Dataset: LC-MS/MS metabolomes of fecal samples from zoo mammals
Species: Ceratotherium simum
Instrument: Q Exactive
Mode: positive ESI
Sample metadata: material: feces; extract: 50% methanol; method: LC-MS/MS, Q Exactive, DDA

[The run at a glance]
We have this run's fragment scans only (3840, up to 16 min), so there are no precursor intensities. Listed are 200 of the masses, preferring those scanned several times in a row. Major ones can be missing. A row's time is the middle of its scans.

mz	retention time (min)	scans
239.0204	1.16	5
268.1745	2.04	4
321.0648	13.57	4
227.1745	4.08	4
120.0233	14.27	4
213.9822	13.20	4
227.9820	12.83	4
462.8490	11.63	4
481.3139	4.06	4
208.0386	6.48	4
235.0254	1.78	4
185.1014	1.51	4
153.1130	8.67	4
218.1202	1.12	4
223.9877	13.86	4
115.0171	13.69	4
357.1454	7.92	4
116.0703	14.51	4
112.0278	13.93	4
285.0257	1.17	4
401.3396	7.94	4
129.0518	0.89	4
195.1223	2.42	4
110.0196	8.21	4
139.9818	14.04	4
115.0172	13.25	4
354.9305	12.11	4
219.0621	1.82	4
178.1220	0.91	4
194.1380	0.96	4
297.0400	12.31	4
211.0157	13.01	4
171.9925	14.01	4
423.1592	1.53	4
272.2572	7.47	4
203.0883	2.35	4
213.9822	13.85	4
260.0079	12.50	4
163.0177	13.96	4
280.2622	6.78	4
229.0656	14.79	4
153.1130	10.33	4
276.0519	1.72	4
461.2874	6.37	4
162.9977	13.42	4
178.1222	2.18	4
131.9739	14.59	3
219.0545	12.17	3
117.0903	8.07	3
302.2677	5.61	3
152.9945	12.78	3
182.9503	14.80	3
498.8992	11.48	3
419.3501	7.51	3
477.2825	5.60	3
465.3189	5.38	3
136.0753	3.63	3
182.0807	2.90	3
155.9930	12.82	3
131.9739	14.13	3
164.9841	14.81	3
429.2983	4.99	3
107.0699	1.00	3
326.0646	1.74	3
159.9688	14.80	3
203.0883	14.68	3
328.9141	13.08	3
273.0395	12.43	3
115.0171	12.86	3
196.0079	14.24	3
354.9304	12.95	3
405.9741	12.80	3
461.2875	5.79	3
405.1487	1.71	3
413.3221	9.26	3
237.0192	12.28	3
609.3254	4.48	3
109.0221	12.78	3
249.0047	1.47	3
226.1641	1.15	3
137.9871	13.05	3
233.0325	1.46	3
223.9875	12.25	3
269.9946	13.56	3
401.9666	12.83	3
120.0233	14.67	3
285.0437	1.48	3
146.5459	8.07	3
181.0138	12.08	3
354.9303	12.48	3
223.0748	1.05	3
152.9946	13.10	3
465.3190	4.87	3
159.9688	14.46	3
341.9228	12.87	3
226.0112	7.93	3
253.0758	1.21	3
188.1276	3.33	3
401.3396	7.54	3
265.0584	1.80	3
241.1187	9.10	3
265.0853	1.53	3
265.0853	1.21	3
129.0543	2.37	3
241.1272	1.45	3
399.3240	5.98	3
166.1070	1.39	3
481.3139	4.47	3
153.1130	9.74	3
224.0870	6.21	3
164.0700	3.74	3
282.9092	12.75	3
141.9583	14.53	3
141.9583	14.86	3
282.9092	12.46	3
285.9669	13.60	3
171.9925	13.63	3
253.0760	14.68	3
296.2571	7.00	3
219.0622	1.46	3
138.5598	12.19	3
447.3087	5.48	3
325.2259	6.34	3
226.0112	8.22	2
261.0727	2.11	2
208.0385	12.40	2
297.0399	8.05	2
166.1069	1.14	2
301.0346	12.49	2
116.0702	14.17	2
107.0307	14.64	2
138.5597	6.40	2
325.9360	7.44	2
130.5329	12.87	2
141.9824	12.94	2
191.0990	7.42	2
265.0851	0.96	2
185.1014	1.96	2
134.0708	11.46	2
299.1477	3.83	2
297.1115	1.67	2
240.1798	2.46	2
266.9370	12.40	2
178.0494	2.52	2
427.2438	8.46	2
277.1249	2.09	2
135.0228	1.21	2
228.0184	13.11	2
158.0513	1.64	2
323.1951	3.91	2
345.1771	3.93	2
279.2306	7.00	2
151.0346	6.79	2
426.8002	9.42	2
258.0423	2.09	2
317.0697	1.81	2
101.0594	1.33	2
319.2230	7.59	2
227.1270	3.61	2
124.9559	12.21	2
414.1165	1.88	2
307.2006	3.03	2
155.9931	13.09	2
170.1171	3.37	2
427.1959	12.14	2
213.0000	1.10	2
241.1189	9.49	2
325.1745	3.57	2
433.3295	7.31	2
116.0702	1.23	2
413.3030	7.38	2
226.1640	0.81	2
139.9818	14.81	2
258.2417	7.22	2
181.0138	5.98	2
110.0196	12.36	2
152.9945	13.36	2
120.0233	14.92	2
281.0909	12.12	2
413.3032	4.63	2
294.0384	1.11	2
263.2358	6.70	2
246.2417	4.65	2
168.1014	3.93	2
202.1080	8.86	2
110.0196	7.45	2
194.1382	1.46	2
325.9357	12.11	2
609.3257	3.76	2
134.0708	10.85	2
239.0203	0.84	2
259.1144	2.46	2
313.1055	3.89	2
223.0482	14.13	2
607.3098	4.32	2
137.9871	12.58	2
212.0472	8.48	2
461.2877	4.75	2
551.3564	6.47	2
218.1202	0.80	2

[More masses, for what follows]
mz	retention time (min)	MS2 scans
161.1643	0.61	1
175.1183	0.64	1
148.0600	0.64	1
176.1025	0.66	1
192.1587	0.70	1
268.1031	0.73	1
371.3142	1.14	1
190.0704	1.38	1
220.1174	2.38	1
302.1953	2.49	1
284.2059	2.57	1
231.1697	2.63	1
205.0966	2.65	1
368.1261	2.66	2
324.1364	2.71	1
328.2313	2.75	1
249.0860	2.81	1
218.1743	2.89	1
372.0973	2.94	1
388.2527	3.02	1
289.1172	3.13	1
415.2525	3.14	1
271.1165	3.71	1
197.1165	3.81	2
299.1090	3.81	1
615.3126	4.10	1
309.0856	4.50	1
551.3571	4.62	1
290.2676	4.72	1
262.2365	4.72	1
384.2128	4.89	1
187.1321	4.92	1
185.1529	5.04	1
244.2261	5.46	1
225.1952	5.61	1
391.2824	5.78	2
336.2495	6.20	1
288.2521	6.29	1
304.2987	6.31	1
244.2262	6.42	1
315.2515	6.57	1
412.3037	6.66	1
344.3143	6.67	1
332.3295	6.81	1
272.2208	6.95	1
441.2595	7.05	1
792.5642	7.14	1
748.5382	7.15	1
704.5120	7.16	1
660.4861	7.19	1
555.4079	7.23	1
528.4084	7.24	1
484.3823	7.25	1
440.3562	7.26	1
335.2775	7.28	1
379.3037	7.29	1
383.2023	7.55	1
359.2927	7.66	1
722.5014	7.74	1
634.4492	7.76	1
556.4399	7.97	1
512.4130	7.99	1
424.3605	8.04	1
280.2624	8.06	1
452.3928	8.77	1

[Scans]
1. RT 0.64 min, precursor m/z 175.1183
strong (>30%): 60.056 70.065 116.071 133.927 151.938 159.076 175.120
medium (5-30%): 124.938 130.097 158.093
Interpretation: [M+H]+ of C6H14N4O2, probably Arginine, NC(N)=NCCCC(N)C(=O)O.
Peak assignments: 70.065 C4H8N+ | 116.071 C5H10NO2+ | 130.097 C5H12N3O+ | 158.093 C6H12N3O2+ | 175.120 C6H15N4O2+ (precursor)
Chance of each structure for C6H14N4O2 [M+H]+: Arginine, NC(N)=NCCCC(N)C(=O)O 0.71 | none of these 0.29

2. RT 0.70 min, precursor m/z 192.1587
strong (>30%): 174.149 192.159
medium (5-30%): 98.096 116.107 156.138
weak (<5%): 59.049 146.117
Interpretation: Neutral formula C9H21NO3 ([M+H]+); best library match Triisopropanolamine, SMILES CC(O)CN(CC(C)O)CC(C)O.
Peak assignments: 59.049 C3H7O+ | 98.096 C6H12N+ | 116.107 C6H14NO+ | 156.138 C9H18NO+ | 174.149 C9H20NO2+ | 192.159 C9H22NO3+ (precursor)

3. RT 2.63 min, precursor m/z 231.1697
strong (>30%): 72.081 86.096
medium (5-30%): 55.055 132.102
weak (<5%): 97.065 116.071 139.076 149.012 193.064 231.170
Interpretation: [M+H]+, C11H22N2O3, CCC(C)C(NC(=O)C(N)C(C)C)C(=O)O, ValylIsoleucine [level 2] Regioisomers cannot be ruled out by MS2. (Organic acids and derivatives / Carboxylic acids and derivatives).
Peak assignments: 55.055 C4H7+ | 72.081 C4H10N+ | 86.096 C5H12N+ | 116.071 C5H10NO2+ | 132.102 C6H14NO2+ | 231.170 C11H23N2O3+ (precursor)

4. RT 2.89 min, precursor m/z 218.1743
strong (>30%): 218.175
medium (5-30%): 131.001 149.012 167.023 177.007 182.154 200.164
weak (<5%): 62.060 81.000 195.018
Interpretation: [M+H]+ of C11H23NO3; best candidate, uncertain: 9-(2-hydroxyethylamino)nonanoic acid, O=C(O)CCCCCCCCNCCO.

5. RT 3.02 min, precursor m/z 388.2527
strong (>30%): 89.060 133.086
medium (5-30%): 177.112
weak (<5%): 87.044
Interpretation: Octaethylene glycol, OCCOCCOCCOCCOCCOCCOCCOCCO; C16H34O9, [M+NH4]+. No standard was run. Likely class: Organooxygen compounds.
Peak assignments: 89.060 C4H9O2+ | 133.086 C6H13O3+ | 177.112 C8H17O4+
Chance of each structure for C16H34O9 [M+NH4]+: Octaethylene glycol, OCCOCCOCCOCCOCCOCCOCCOCCO 0.91 | none of these 0.09

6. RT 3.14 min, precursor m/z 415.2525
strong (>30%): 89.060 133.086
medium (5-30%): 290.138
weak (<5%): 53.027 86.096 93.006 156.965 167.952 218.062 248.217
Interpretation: [M+H]+ of C18H38O10, probably Nonaethylene glycol, OCCOCCOCCOCCOCCOCCOCCOCCOCCO.
Peak assignments: 89.060 C4H9O2+ | 133.086 C6H13O3+
Chance of each structure for C18H38O10 [M+H]+: Nonaethylene glycol, OCCOCCOCCOCCOCCOCCOCCOCCOCCO 0.71 | none of these 0.29

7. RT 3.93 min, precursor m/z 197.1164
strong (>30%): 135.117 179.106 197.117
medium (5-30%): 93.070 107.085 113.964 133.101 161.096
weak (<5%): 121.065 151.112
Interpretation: Neutral formula C11H16O3 ([M+H]+); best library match Loliolide, SMILES CC1(C)CC(O)CC2(C)OC(=O)C=C12.
Peak assignments: 93.070 C7H9+ | 107.085 C8H11+ | 121.065 C8H9O+ | 133.101 C10H13+ | 135.117 C10H15+ | 151.112 C10H15O+ | 161.096 C11H13O+ | 179.106 C11H15O2+ | 197.117 C11H17O3+ (precursor)

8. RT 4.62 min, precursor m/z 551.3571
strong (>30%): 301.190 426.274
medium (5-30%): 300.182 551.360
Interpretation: [M+H]+ of C32H46N4O4; best candidate, uncertain: COC1CN(C)C(=O)c2cc(NC(=O)NC3CCCCC3)ccc2OCC(C)N(CCc2ccccc2)CC1C. A better scan would help confirm this.
Peak assignments: 301.190 C18H25N2O2+ | 426.274 C25H36N3O3+ | 551.360 C32H47N4O4+ (precursor)
Chance of each structure for C32H46N4O4 [M+H]+: COC1CN(C)C(=O)c2cc(NC(=O)NC3CCCCC3)ccc2OCC(C)N(CCc2ccccc2)CC1C 0.54 | none of these 0.46

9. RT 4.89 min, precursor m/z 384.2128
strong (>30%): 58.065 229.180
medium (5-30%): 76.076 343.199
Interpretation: [M+Na]+ of C21H31NO4; best candidate, uncertain: Furethidine, CCOC(=O)C1(c2ccccc2)CCN(CCOCC2CCCO2)CC1.
Peak assignments: 58.065 C3H8N+ | 76.076 C3H10NO+ | 229.180 C13H25O3+
Chance of each structure for C21H31NO4 [M+Na]+: Furethidine, CCOC(=O)C1(c2ccccc2)CCN(CCOCC2CCCO2)CC1 0.53 | none of these 0.47

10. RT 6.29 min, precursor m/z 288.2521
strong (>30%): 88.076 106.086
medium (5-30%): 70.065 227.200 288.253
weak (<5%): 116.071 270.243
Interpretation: Lauryl diethanolamide, C16H33NO3, [M+H]+, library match (level 2). SMILES CCCCCCCCCCCC(=O)N(CCO)CCO The spectrum does not place double bonds or branches. Compound class: Lipids and lipid-like molecules / Fatty Acyls.
Peak assignments: 70.065 C4H8N+ | 88.076 C4H10NO+ | 106.086 C4H12NO2+ | 227.200 C14H27O2+ | 270.243 C16H32NO2+ | 288.253 C16H34NO3+ (precursor)

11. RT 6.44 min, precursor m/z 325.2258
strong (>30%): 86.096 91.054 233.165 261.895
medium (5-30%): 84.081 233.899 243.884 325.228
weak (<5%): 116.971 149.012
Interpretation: [M]+ of C21H29N2O, probably Denatonium, CC[N+](CC)(CC(=O)Nc1c(C)cccc1C)Cc1ccccc1. Likely class: Carboxylic acids and derivatives.
Peak assignments: 84.081 C5H10N+ | 86.096 C5H12N+ | 91.054 C7H7+ benzyl/tropylium | 233.165 C14H21N2O+ | 325.228 C21H29N2O+ (precursor)
Chance of each structure for C21H29N2O [M]+: Denatonium, CC[N+](CC)(CC(=O)Nc1c(C)cccc1C)Cc1ccccc1 0.89 | none of these 0.11

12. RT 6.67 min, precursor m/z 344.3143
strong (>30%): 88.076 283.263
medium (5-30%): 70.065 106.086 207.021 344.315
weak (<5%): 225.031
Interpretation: Tentatively N,N-bis(2-hydroxyethyl)hexadecanamide, CCCCCCCCCCCCCCCC(=O)N(CCO)CCO or a related isomer (C20H41NO3, [M+H]+). Likely class: Fatty Acyls.
Peak assignments: 70.065 C4H8N+ | 88.076 C4H10NO+ | 106.086 C4H12NO2+ | 283.263 C18H35O2+ | 344.315 C20H42NO3+ (precursor)

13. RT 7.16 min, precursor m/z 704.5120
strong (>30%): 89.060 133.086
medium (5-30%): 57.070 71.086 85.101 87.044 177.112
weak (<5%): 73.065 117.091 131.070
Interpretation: Tentatively CCCCCCCCCCOCCOCCOCCOCCOCCOCCOCCOCCOCCOCCOCCOCCO or a related isomer (C34H70O13, [M+NH4]+). Likely class: Organooxygen compounds.
Peak assignments: 57.070 C4H9+ | 71.086 C5H11+ | 73.065 C4H9O+ | 85.101 C6H13+ | 87.044 C4H7O2+ | 89.060 C4H9O2+ | 117.091 C6H13O2+ | 133.086 C6H13O3+ | 177.112 C8H17O4+

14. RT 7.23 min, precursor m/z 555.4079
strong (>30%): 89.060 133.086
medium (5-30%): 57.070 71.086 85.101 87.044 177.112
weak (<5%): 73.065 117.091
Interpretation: Tentatively CCCCCCCCCCOCCOCCOCCOCCOCCOCCOCCOCCOCCO or a related isomer (C28H58O10, [M+H]+).
Peak assignments: 57.070 C4H9+ | 71.086 C5H11+ | 85.101 C6H13+ | 87.044 C4H7O2+ | 89.060 C4H9O2+ | 133.086 C6H13O3+ | 177.112 C8H17O4+

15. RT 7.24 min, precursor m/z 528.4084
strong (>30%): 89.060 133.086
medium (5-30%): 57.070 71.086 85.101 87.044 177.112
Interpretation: Likely CCCCCCCCCCOCCOCCOCCOCCOCCOCCOCCOCCO or a close isomer (C26H54O9, [M+NH4]+).
Peak assignments: 57.070 C4H9+ | 71.086 C5H11+ | 85.101 C6H13+ | 87.044 C4H7O2+ | 89.060 C4H9O2+ | 133.086 C6H13O3+ | 177.112 C8H17O4+

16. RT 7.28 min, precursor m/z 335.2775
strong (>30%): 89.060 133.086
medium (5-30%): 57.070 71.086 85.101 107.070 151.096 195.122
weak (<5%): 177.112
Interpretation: Tentatively 2-[2-[2-(2-decoxyethoxy)ethoxy]ethoxy]ethanol, CCCCCCCCCCOCCOCCOCCOCCO or a related isomer (C18H38O5, [M+H]+). Likely class: Organooxygen compounds.
Peak assignments: 57.070 C4H9+ | 71.086 C5H11+ | 85.101 C6H13+ | 107.070 C4H11O3+ | 151.096 C6H15O4+ | 195.122 C8H19O5+

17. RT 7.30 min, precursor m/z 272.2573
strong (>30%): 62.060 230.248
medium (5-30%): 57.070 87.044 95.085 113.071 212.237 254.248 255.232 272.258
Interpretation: Level 3: NAE 14:0 | C16H33NO2 | [M+H]+. Branching and the place of the chain on the backbone are not determined.
Peak assignments: 57.070 C4H9+ | 62.060 C2H8NO+ | 87.044 C4H7O2+ | 95.085 C7H11+ | 212.237 C14H30N+ | 230.248 C14H32NO+ | 254.248 C16H32NO+ | 255.232 C16H31O2+ | 272.258 C16H34NO2+ (precursor)

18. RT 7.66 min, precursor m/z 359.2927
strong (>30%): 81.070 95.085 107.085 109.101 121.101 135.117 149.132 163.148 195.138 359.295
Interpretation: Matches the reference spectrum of Lithocholic acid. Formula C24H40O3, ion [M+H-H2O]+, structure CC(CCC(=O)O)C1CCC2C3CCC4CC(O)CCC4(C)C3CCC12C.
Peak assignments: 81.070 C6H9+ | 95.085 C7H11+ | 107.085 C8H11+ | 109.101 C8H13+ | 121.101 C9H13+ | 135.117 C10H15+ | 149.132 C11H17+ | 163.148 C12H19+ | 195.138 C12H19O2+ | 359.295 C24H39O2+ (precursor)

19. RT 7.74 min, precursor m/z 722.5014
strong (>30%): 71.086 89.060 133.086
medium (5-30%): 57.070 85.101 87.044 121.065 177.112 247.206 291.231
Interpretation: Tentatively CCCCCCCCCc1ccc(OCCOCCOCCOCCOCCOCCOCCOCCOCCOCCOCCO)cc1 or a related isomer (C37H68O12, [M+NH4]+). Likely class: Phenol ethers.
Peak assignments: 57.070 C4H9+ | 71.086 C5H11+ | 85.101 C6H13+ | 87.044 C4H7O2+ | 89.060 C4H9O2+ | 121.065 C8H9O+ | 133.086 C6H13O3+ | 177.112 C8H17O4+ | 247.206 C17H27O+ | 291.231 C19H31O2+
Chance of each structure for C37H68O12 [M+NH4]+: CCCCCCCCCc1ccc(OCCOCCOCCOCCOCCOCCOCCOCCOCCOCCOCCO)cc1 0.37 | CCCCCCC(C)(C)c1ccc(OCCOCCOCCOCCOCCOCCOCCOCCOCCOCCOCCO)cc1 0.11 | CCC(C)CCC(CC)c1ccc(OCCOCCOCCOCCOCCOCCOCCOCCOCCOCCOCCO)cc1 0.06 | none of these 0.46

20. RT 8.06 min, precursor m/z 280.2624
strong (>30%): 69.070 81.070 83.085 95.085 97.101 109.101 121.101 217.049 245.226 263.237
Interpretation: A weak lead: FA 18:2 amide, C18H33NO, [M+H]+.
Peak assignments: 69.070 C5H9+ | 81.070 C6H9+ | 83.085 C6H11+ | 95.085 C7H11+ | 97.101 C7H13+ | 109.101 C8H13+ | 121.101 C9H13+ | 245.226 C18H29+ | 263.237 C18H31O+

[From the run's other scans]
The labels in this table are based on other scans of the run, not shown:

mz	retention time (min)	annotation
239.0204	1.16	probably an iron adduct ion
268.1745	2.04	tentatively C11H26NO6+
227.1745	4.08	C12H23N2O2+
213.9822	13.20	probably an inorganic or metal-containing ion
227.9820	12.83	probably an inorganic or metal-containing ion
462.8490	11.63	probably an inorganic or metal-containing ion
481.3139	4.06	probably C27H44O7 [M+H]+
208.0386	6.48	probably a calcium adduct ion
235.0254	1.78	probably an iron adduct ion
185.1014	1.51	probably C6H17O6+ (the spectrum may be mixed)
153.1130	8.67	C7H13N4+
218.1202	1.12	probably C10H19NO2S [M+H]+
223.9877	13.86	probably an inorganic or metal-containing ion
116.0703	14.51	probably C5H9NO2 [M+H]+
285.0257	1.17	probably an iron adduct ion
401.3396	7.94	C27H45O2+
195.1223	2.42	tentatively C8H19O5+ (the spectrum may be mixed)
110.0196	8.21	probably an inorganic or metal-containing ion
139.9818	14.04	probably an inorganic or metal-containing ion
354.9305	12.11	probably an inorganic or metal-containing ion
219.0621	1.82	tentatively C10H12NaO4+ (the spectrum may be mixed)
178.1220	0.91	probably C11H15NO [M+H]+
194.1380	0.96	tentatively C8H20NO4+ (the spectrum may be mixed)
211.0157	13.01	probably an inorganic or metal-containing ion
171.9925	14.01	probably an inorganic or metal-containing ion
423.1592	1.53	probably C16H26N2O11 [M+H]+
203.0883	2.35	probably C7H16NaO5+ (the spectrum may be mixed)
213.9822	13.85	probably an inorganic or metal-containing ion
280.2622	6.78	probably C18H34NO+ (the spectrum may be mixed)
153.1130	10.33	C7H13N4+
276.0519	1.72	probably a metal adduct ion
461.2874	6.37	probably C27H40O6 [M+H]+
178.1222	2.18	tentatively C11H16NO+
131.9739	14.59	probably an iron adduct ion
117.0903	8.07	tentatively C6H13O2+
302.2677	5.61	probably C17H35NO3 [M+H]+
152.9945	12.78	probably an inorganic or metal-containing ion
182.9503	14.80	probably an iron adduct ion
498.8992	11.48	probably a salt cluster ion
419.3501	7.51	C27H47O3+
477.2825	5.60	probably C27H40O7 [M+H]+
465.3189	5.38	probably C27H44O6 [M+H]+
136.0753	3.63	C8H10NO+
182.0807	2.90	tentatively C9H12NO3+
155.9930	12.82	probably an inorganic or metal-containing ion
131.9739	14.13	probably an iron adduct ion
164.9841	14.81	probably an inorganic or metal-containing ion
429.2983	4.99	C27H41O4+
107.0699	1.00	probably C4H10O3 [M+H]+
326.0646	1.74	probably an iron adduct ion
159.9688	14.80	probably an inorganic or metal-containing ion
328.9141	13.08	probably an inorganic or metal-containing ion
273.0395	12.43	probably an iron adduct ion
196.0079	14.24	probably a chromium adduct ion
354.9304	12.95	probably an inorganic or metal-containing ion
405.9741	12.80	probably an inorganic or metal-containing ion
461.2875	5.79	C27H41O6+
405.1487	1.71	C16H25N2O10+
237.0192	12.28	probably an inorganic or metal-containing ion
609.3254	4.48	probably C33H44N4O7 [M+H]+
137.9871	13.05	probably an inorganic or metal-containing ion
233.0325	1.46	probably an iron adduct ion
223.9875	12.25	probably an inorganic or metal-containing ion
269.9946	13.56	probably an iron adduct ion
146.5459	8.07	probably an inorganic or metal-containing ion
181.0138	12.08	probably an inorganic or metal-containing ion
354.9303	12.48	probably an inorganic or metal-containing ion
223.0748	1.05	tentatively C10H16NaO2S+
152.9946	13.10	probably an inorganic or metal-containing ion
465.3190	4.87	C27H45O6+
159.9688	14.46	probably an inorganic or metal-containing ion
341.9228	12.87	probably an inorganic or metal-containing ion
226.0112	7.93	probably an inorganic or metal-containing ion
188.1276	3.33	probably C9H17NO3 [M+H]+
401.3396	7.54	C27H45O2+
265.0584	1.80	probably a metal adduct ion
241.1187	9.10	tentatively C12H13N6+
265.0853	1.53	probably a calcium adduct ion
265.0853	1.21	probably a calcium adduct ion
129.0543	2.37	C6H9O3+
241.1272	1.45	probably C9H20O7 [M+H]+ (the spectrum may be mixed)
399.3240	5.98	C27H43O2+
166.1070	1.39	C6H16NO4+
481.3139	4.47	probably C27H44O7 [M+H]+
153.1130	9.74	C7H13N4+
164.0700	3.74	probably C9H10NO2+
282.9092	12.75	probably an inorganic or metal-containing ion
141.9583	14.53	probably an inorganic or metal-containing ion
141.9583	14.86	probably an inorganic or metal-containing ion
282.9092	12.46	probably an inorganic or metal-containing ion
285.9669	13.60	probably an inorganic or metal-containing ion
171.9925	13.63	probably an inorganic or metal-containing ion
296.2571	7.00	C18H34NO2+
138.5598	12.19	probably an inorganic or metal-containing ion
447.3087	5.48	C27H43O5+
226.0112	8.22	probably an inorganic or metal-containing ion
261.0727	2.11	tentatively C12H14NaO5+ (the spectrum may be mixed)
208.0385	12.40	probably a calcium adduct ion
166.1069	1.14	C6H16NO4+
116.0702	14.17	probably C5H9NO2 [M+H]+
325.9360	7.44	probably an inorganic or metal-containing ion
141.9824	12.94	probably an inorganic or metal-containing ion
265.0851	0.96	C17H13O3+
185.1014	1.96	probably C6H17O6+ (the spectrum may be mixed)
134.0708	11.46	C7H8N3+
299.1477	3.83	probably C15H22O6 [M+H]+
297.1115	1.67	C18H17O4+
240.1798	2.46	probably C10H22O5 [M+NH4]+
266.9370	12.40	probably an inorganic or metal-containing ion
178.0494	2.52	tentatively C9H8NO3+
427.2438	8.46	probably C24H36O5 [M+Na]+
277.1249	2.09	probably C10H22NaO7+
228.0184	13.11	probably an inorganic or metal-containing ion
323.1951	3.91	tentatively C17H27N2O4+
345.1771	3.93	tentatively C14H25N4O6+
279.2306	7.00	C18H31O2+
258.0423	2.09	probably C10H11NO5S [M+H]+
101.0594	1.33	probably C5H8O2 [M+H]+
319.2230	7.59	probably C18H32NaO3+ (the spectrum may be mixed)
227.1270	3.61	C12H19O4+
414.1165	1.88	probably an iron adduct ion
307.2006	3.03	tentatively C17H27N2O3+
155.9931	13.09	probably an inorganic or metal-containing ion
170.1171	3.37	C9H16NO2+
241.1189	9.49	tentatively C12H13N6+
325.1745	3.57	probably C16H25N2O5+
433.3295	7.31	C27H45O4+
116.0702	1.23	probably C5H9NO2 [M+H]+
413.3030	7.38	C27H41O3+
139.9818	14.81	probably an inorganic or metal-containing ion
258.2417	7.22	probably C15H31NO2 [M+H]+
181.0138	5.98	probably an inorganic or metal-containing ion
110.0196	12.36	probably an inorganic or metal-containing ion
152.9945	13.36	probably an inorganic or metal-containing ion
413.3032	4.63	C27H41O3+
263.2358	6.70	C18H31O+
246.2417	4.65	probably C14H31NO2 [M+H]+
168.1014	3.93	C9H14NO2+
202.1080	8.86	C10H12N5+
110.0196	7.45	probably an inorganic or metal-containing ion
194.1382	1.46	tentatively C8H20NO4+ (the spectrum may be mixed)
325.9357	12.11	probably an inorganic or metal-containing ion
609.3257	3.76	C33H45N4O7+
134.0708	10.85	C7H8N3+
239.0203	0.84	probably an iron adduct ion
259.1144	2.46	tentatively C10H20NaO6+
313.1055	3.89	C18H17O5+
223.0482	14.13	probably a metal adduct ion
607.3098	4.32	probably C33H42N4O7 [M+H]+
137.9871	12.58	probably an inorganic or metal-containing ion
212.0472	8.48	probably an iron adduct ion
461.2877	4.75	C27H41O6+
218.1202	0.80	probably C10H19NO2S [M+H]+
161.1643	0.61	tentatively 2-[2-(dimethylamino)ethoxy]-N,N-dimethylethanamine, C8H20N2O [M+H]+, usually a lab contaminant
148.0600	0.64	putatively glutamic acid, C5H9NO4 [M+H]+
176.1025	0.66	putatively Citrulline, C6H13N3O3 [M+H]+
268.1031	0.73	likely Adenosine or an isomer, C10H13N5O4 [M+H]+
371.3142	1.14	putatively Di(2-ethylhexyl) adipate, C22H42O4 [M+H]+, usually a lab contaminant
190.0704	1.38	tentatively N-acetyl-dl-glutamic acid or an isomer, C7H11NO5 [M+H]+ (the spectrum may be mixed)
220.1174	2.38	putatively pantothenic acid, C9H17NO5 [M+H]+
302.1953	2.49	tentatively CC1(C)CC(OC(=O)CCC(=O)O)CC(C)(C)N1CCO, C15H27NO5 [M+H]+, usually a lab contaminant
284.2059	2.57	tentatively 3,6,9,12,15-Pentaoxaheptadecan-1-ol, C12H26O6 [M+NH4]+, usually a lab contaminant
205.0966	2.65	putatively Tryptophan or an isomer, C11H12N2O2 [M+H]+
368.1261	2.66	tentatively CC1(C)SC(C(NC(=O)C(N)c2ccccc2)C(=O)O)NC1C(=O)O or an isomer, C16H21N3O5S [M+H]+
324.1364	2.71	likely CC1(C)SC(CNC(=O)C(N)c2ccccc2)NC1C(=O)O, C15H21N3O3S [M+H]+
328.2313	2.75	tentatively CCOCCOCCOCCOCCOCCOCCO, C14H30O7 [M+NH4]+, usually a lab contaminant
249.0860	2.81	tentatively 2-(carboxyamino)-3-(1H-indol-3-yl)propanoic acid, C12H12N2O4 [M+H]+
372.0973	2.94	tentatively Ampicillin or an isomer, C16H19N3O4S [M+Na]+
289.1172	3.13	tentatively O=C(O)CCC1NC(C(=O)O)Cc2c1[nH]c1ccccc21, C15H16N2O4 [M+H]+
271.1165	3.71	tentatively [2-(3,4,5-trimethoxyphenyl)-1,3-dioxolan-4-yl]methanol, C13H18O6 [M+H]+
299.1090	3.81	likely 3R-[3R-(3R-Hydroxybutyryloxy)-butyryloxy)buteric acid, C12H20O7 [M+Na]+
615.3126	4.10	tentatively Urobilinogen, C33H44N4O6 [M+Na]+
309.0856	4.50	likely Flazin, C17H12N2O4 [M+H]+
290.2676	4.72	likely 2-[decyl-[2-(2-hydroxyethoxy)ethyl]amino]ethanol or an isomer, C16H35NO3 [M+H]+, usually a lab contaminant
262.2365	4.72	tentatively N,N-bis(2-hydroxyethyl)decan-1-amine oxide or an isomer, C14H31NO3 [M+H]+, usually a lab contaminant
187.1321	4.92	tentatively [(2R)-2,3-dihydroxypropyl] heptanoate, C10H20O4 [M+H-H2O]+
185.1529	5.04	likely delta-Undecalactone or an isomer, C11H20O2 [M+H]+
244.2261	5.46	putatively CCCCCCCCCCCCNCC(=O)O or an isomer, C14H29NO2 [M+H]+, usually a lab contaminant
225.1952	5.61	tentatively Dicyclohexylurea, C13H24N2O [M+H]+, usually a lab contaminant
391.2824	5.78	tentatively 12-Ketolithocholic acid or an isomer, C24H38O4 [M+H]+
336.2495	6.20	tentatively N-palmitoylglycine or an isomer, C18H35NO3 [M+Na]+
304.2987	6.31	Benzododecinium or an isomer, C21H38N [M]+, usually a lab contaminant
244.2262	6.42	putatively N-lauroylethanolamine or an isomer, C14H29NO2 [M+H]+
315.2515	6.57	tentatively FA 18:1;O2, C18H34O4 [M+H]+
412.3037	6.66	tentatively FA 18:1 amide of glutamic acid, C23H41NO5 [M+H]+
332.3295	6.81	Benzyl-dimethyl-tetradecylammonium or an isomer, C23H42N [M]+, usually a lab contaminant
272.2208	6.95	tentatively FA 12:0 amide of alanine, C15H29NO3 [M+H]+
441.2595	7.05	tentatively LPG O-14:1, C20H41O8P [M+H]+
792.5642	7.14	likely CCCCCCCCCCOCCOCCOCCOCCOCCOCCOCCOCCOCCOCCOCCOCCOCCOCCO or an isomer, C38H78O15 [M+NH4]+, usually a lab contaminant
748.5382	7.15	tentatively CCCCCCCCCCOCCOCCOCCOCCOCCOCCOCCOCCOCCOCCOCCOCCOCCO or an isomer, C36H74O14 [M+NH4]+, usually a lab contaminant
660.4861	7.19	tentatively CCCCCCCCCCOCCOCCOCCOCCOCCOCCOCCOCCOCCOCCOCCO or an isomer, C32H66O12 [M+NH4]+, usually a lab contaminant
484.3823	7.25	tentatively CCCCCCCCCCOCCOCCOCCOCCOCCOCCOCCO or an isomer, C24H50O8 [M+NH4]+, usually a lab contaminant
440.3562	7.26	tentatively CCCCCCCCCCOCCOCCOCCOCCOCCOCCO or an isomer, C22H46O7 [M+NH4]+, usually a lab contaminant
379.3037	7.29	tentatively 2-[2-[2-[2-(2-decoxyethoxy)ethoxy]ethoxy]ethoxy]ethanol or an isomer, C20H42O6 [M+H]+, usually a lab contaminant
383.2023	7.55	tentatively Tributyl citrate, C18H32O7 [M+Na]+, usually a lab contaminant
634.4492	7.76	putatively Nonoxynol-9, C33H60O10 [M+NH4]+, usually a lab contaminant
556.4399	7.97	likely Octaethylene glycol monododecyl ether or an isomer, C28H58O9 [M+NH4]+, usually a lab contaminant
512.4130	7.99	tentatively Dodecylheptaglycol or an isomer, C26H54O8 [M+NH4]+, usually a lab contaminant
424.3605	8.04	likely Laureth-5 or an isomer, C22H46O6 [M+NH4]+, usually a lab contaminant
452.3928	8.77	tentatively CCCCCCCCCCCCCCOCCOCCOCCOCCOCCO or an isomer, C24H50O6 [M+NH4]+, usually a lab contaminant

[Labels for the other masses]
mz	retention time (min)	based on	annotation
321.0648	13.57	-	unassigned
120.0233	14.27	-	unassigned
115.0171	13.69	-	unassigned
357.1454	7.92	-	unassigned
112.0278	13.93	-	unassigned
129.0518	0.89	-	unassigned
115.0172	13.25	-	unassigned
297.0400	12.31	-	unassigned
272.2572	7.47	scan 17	NAE 14:0, C16H33NO2 [M+H]+
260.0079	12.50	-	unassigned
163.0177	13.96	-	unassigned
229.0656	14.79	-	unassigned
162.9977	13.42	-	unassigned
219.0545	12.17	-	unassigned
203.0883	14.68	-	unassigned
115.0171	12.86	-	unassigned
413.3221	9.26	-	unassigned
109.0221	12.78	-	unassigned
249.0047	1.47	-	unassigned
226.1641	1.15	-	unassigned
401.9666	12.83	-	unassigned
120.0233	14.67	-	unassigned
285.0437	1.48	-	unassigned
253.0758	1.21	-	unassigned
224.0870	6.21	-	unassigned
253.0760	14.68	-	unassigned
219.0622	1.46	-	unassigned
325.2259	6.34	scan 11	likely Denatonium, C21H29N2O [M]+, usually a lab contaminant
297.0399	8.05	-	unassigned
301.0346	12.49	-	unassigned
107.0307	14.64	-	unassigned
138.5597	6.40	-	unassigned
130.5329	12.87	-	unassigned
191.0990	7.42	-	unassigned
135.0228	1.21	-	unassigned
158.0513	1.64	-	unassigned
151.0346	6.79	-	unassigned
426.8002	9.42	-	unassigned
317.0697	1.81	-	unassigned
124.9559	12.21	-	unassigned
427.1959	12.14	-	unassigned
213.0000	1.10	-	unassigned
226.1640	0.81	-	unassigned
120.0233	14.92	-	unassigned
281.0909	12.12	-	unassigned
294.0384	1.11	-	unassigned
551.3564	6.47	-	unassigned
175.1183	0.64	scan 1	likely Arginine, C6H14N4O2 [M+H]+
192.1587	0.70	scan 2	putatively Triisopropanolamine, C9H21NO3 [M+H]+, usually a lab contaminant
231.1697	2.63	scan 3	putatively ValylIsoleucine or an isomer, C11H22N2O3 [M+H]+
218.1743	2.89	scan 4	tentatively 9-(2-hydroxyethylamino)nonanoic acid, C11H23NO3 [M+H]+
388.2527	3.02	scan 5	Octaethylene glycol, C16H34O9 [M+NH4]+, usually a lab contaminant
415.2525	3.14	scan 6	likely Nonaethylene glycol, C18H38O10 [M+H]+, usually a lab contaminant
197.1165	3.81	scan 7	putatively Loliolide, C11H16O3 [M+H]+
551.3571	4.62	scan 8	tentatively COC1CN(C)C(=O)c2cc(NC(=O)NC3CCCCC3)ccc2OCC(C)N(CCc2ccccc2)CC1C, C32H46N4O4 [M+H]+
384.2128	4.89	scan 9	tentatively Furethidine, C21H31NO4 [M+Na]+
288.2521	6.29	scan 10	putatively Lauryl diethanolamide or an isomer, C16H33NO3 [M+H]+, usually a lab contaminant
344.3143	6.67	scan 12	tentatively N,N-bis(2-hydroxyethyl)hexadecanamide or an isomer, C20H41NO3 [M+H]+, usually a lab contaminant
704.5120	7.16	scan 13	tentatively CCCCCCCCCCOCCOCCOCCOCCOCCOCCOCCOCCOCCOCCOCCOCCO or an isomer, C34H70O13 [M+NH4]+, usually a lab contaminant
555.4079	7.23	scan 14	tentatively CCCCCCCCCCOCCOCCOCCOCCOCCOCCOCCOCCOCCO or an isomer, C28H58O10 [M+H]+, usually a lab contaminant
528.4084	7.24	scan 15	likely CCCCCCCCCCOCCOCCOCCOCCOCCOCCOCCOCCO or an isomer, C26H54O9 [M+NH4]+, usually a lab contaminant
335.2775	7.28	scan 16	tentatively 2-[2-[2-(2-decoxyethoxy)ethoxy]ethoxy]ethanol or an isomer, C18H38O5 [M+H]+, usually a lab contaminant
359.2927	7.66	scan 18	putatively Lithocholic acid, C24H40O3 [M+H-H2O]+
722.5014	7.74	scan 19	tentatively CCCCCCCCCc1ccc(OCCOCCOCCOCCOCCOCCOCCOCCOCCOCCOCCO)cc1 or an isomer, C37H68O12 [M+NH4]+, usually a lab contaminant
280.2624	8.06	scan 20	tentatively FA 18:2 amide, C18H33NO [M+H]+

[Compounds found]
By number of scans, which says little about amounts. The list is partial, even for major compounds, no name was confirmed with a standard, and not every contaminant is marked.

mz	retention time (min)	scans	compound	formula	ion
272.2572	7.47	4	NAE 14:0	C16H33NO2	[M+H]+
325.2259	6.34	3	likely Denatonium, usually a lab contaminant	C21H29N2O	[M]+
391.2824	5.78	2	tentatively 12-Ketolithocholic acid or an isomer	C24H38O4	[M+H]+
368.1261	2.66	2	tentatively CC1(C)SC(C(NC(=O)C(N)c2ccccc2)C(=O)O)NC1C(=O)O or an isomer	C16H21N3O5S	[M+H]+
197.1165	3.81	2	putatively Loliolide	C11H16O3	[M+H]+
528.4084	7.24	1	likely CCCCCCCCCCOCCOCCOCCOCCOCCOCCOCCOCCO or an isomer, usually a lab contaminant	C26H54O9	[M+NH4]+
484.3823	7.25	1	tentatively CCCCCCCCCCOCCOCCOCCOCCOCCOCCOCCO or an isomer, usually a lab contaminant	C24H50O8	[M+NH4]+
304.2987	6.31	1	Benzododecinium or an isomer, usually a lab contaminant	C21H38N	[M]+
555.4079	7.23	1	tentatively CCCCCCCCCCOCCOCCOCCOCCOCCOCCOCCOCCOCCO or an isomer, usually a lab contaminant	C28H58O10	[M+H]+
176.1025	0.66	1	putatively Citrulline	C6H13N3O3	[M+H]+
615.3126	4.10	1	tentatively Urobilinogen	C33H44N4O6	[M+Na]+
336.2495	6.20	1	tentatively N-palmitoylglycine or an isomer	C18H35NO3	[M+Na]+
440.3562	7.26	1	tentatively CCCCCCCCCCOCCOCCOCCOCCOCCOCCO or an isomer, usually a lab contaminant	C22H46O7	[M+NH4]+
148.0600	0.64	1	putatively glutamic acid	C5H9NO4	[M+H]+
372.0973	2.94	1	tentatively Ampicillin or an isomer	C16H19N3O4S	[M+Na]+
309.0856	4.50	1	likely Flazin	C17H12N2O4	[M+H]+
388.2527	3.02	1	Octaethylene glycol, usually a lab contaminant	C16H34O9	[M+NH4]+
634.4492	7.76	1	putatively Nonoxynol-9, usually a lab contaminant	C33H60O10	[M+NH4]+
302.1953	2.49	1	tentatively CC1(C)CC(OC(=O)CCC(=O)O)CC(C)(C)N1CCO, usually a lab contaminant	C15H27NO5	[M+H]+
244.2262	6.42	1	putatively N-lauroylethanolamine or an isomer	C14H29NO2	[M+H]+
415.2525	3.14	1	likely Nonaethylene glycol, usually a lab contaminant	C18H38O10	[M+H]+
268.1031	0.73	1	likely Adenosine or an isomer	C10H13N5O4	[M+H]+
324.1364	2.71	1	likely CC1(C)SC(CNC(=O)C(N)c2ccccc2)NC1C(=O)O	C15H21N3O3S	[M+H]+
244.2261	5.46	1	putatively CCCCCCCCCCCCNCC(=O)O or an isomer, usually a lab contaminant	C14H29NO2	[M+H]+
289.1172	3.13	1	tentatively O=C(O)CCC1NC(C(=O)O)Cc2c1[nH]c1ccccc21	C15H16N2O4	[M+H]+
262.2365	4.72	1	tentatively N,N-bis(2-hydroxyethyl)decan-1-amine oxide or an isomer, usually a lab contaminant	C14H31NO3	[M+H]+
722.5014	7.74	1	tentatively CCCCCCCCCc1ccc(OCCOCCOCCOCCOCCOCCOCCOCCOCCOCCOCCO)cc1 or an isomer, usually a lab contaminant	C37H68O12	[M+NH4]+
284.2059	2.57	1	tentatively 3,6,9,12,15-Pentaoxaheptadecan-1-ol, usually a lab contaminant	C12H26O6	[M+NH4]+
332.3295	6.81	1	Benzyl-dimethyl-tetradecylammonium or an isomer, usually a lab contaminant	C23H42N	[M]+
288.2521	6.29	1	putatively Lauryl diethanolamide or an isomer, usually a lab contaminant	C16H33NO3	[M+H]+
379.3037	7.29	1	tentatively 2-[2-[2-[2-(2-decoxyethoxy)ethoxy]ethoxy]ethoxy]ethanol or an isomer, usually a lab contaminant	C20H42O6	[M+H]+
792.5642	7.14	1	likely CCCCCCCCCCOCCOCCOCCOCCOCCOCCOCCOCCOCCOCCOCCOCCOCCOCCO or an isomer, usually a lab contaminant	C38H78O15	[M+NH4]+
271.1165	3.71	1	tentatively [2-(3,4,5-trimethoxyphenyl)-1,3-dioxolan-4-yl]methanol	C13H18O6	[M+H]+
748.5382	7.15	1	tentatively CCCCCCCCCCOCCOCCOCCOCCOCCOCCOCCOCCOCCOCCOCCOCCOCCO or an isomer, usually a lab contaminant	C36H74O14	[M+NH4]+
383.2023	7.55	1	tentatively Tributyl citrate, usually a lab contaminant	C18H32O7	[M+Na]+
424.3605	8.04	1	likely Laureth-5 or an isomer, usually a lab contaminant	C22H46O6	[M+NH4]+
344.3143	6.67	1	tentatively N,N-bis(2-hydroxyethyl)hexadecanamide or an isomer, usually a lab contaminant	C20H41NO3	[M+H]+
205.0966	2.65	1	putatively Tryptophan or an isomer	C11H12N2O2	[M+H]+
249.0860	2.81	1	tentatively 2-(carboxyamino)-3-(1H-indol-3-yl)propanoic acid	C12H12N2O4	[M+H]+
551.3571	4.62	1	tentatively COC1CN(C)C(=O)c2cc(NC(=O)NC3CCCCC3)ccc2OCC(C)N(CCc2ccccc2)CC1C	C32H46N4O4	[M+H]+
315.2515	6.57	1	tentatively FA 18:1;O2	C18H34O4	[M+H]+
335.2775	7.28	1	tentatively 2-[2-[2-(2-decoxyethoxy)ethoxy]ethoxy]ethanol or an isomer, usually a lab contaminant	C18H38O5	[M+H]+
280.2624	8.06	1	tentatively FA 18:2 amide	C18H33NO	[M+H]+
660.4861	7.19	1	tentatively CCCCCCCCCCOCCOCCOCCOCCOCCOCCOCCOCCOCCOCCOCCO or an isomer, usually a lab contaminant	C32H66O12	[M+NH4]+
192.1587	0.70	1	putatively Triisopropanolamine, usually a lab contaminant	C9H21NO3	[M+H]+
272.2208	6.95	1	tentatively FA 12:0 amide of alanine	C15H29NO3	[M+H]+
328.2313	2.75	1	tentatively CCOCCOCCOCCOCCOCCOCCO, usually a lab contaminant	C14H30O7	[M+NH4]+
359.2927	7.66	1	putatively Lithocholic acid	C24H40O3	[M+H-H2O]+
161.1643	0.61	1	tentatively 2-[2-(dimethylamino)ethoxy]-N,N-dimethylethanamine, usually a lab contaminant	C8H20N2O	[M+H]+
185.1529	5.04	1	likely delta-Undecalactone or an isomer	C11H20O2	[M+H]+
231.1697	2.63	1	putatively ValylIsoleucine or an isomer	C11H22N2O3	[M+H]+
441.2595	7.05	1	tentatively LPG O-14:1	C20H41O8P	[M+H]+
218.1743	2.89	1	tentatively 9-(2-hydroxyethylamino)nonanoic acid	C11H23NO3	[M+H]+
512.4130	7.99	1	tentatively Dodecylheptaglycol or an isomer, usually a lab contaminant	C26H54O8	[M+NH4]+
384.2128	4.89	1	tentatively Furethidine	C21H31NO4	[M+Na]+
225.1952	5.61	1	tentatively Dicyclohexylurea, usually a lab contaminant	C13H24N2O	[M+H]+
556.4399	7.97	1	likely Octaethylene glycol monododecyl ether or an isomer, usually a lab contaminant	C28H58O9	[M+NH4]+
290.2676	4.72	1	likely 2-[decyl-[2-(2-hydroxyethoxy)ethyl]amino]ethanol or an isomer, usually a lab contaminant	C16H35NO3	[M+H]+
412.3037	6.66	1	tentatively FA 18:1 amide of glutamic acid	C23H41NO5	[M+H]+
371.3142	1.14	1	putatively Di(2-ethylhexyl) adipate, usually a lab contaminant	C22H42O4	[M+H]+
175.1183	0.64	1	likely Arginine	C6H14N4O2	[M+H]+
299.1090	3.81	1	likely 3R-[3R-(3R-Hydroxybutyryloxy)-butyryloxy)buteric acid	C12H20O7	[M+Na]+
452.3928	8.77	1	tentatively CCCCCCCCCCCCCCOCCOCCOCCOCCOCCO or an isomer, usually a lab contaminant	C24H50O6	[M+NH4]+
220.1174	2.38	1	putatively pantothenic acid	C9H17NO5	[M+H]+
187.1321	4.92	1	tentatively [(2R)-2,3-dihydroxypropyl] heptanoate	C10H20O4	[M+H-H2O]+
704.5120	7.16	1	tentatively CCCCCCCCCCOCCOCCOCCOCCOCCOCCOCCOCCOCCOCCOCCOCCO or an isomer, usually a lab contaminant	C34H70O13	[M+NH4]+
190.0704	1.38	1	tentatively N-acetyl-dl-glutamic acid or an isomer (the spectrum may be mixed)	C7H11NO5	[M+H]+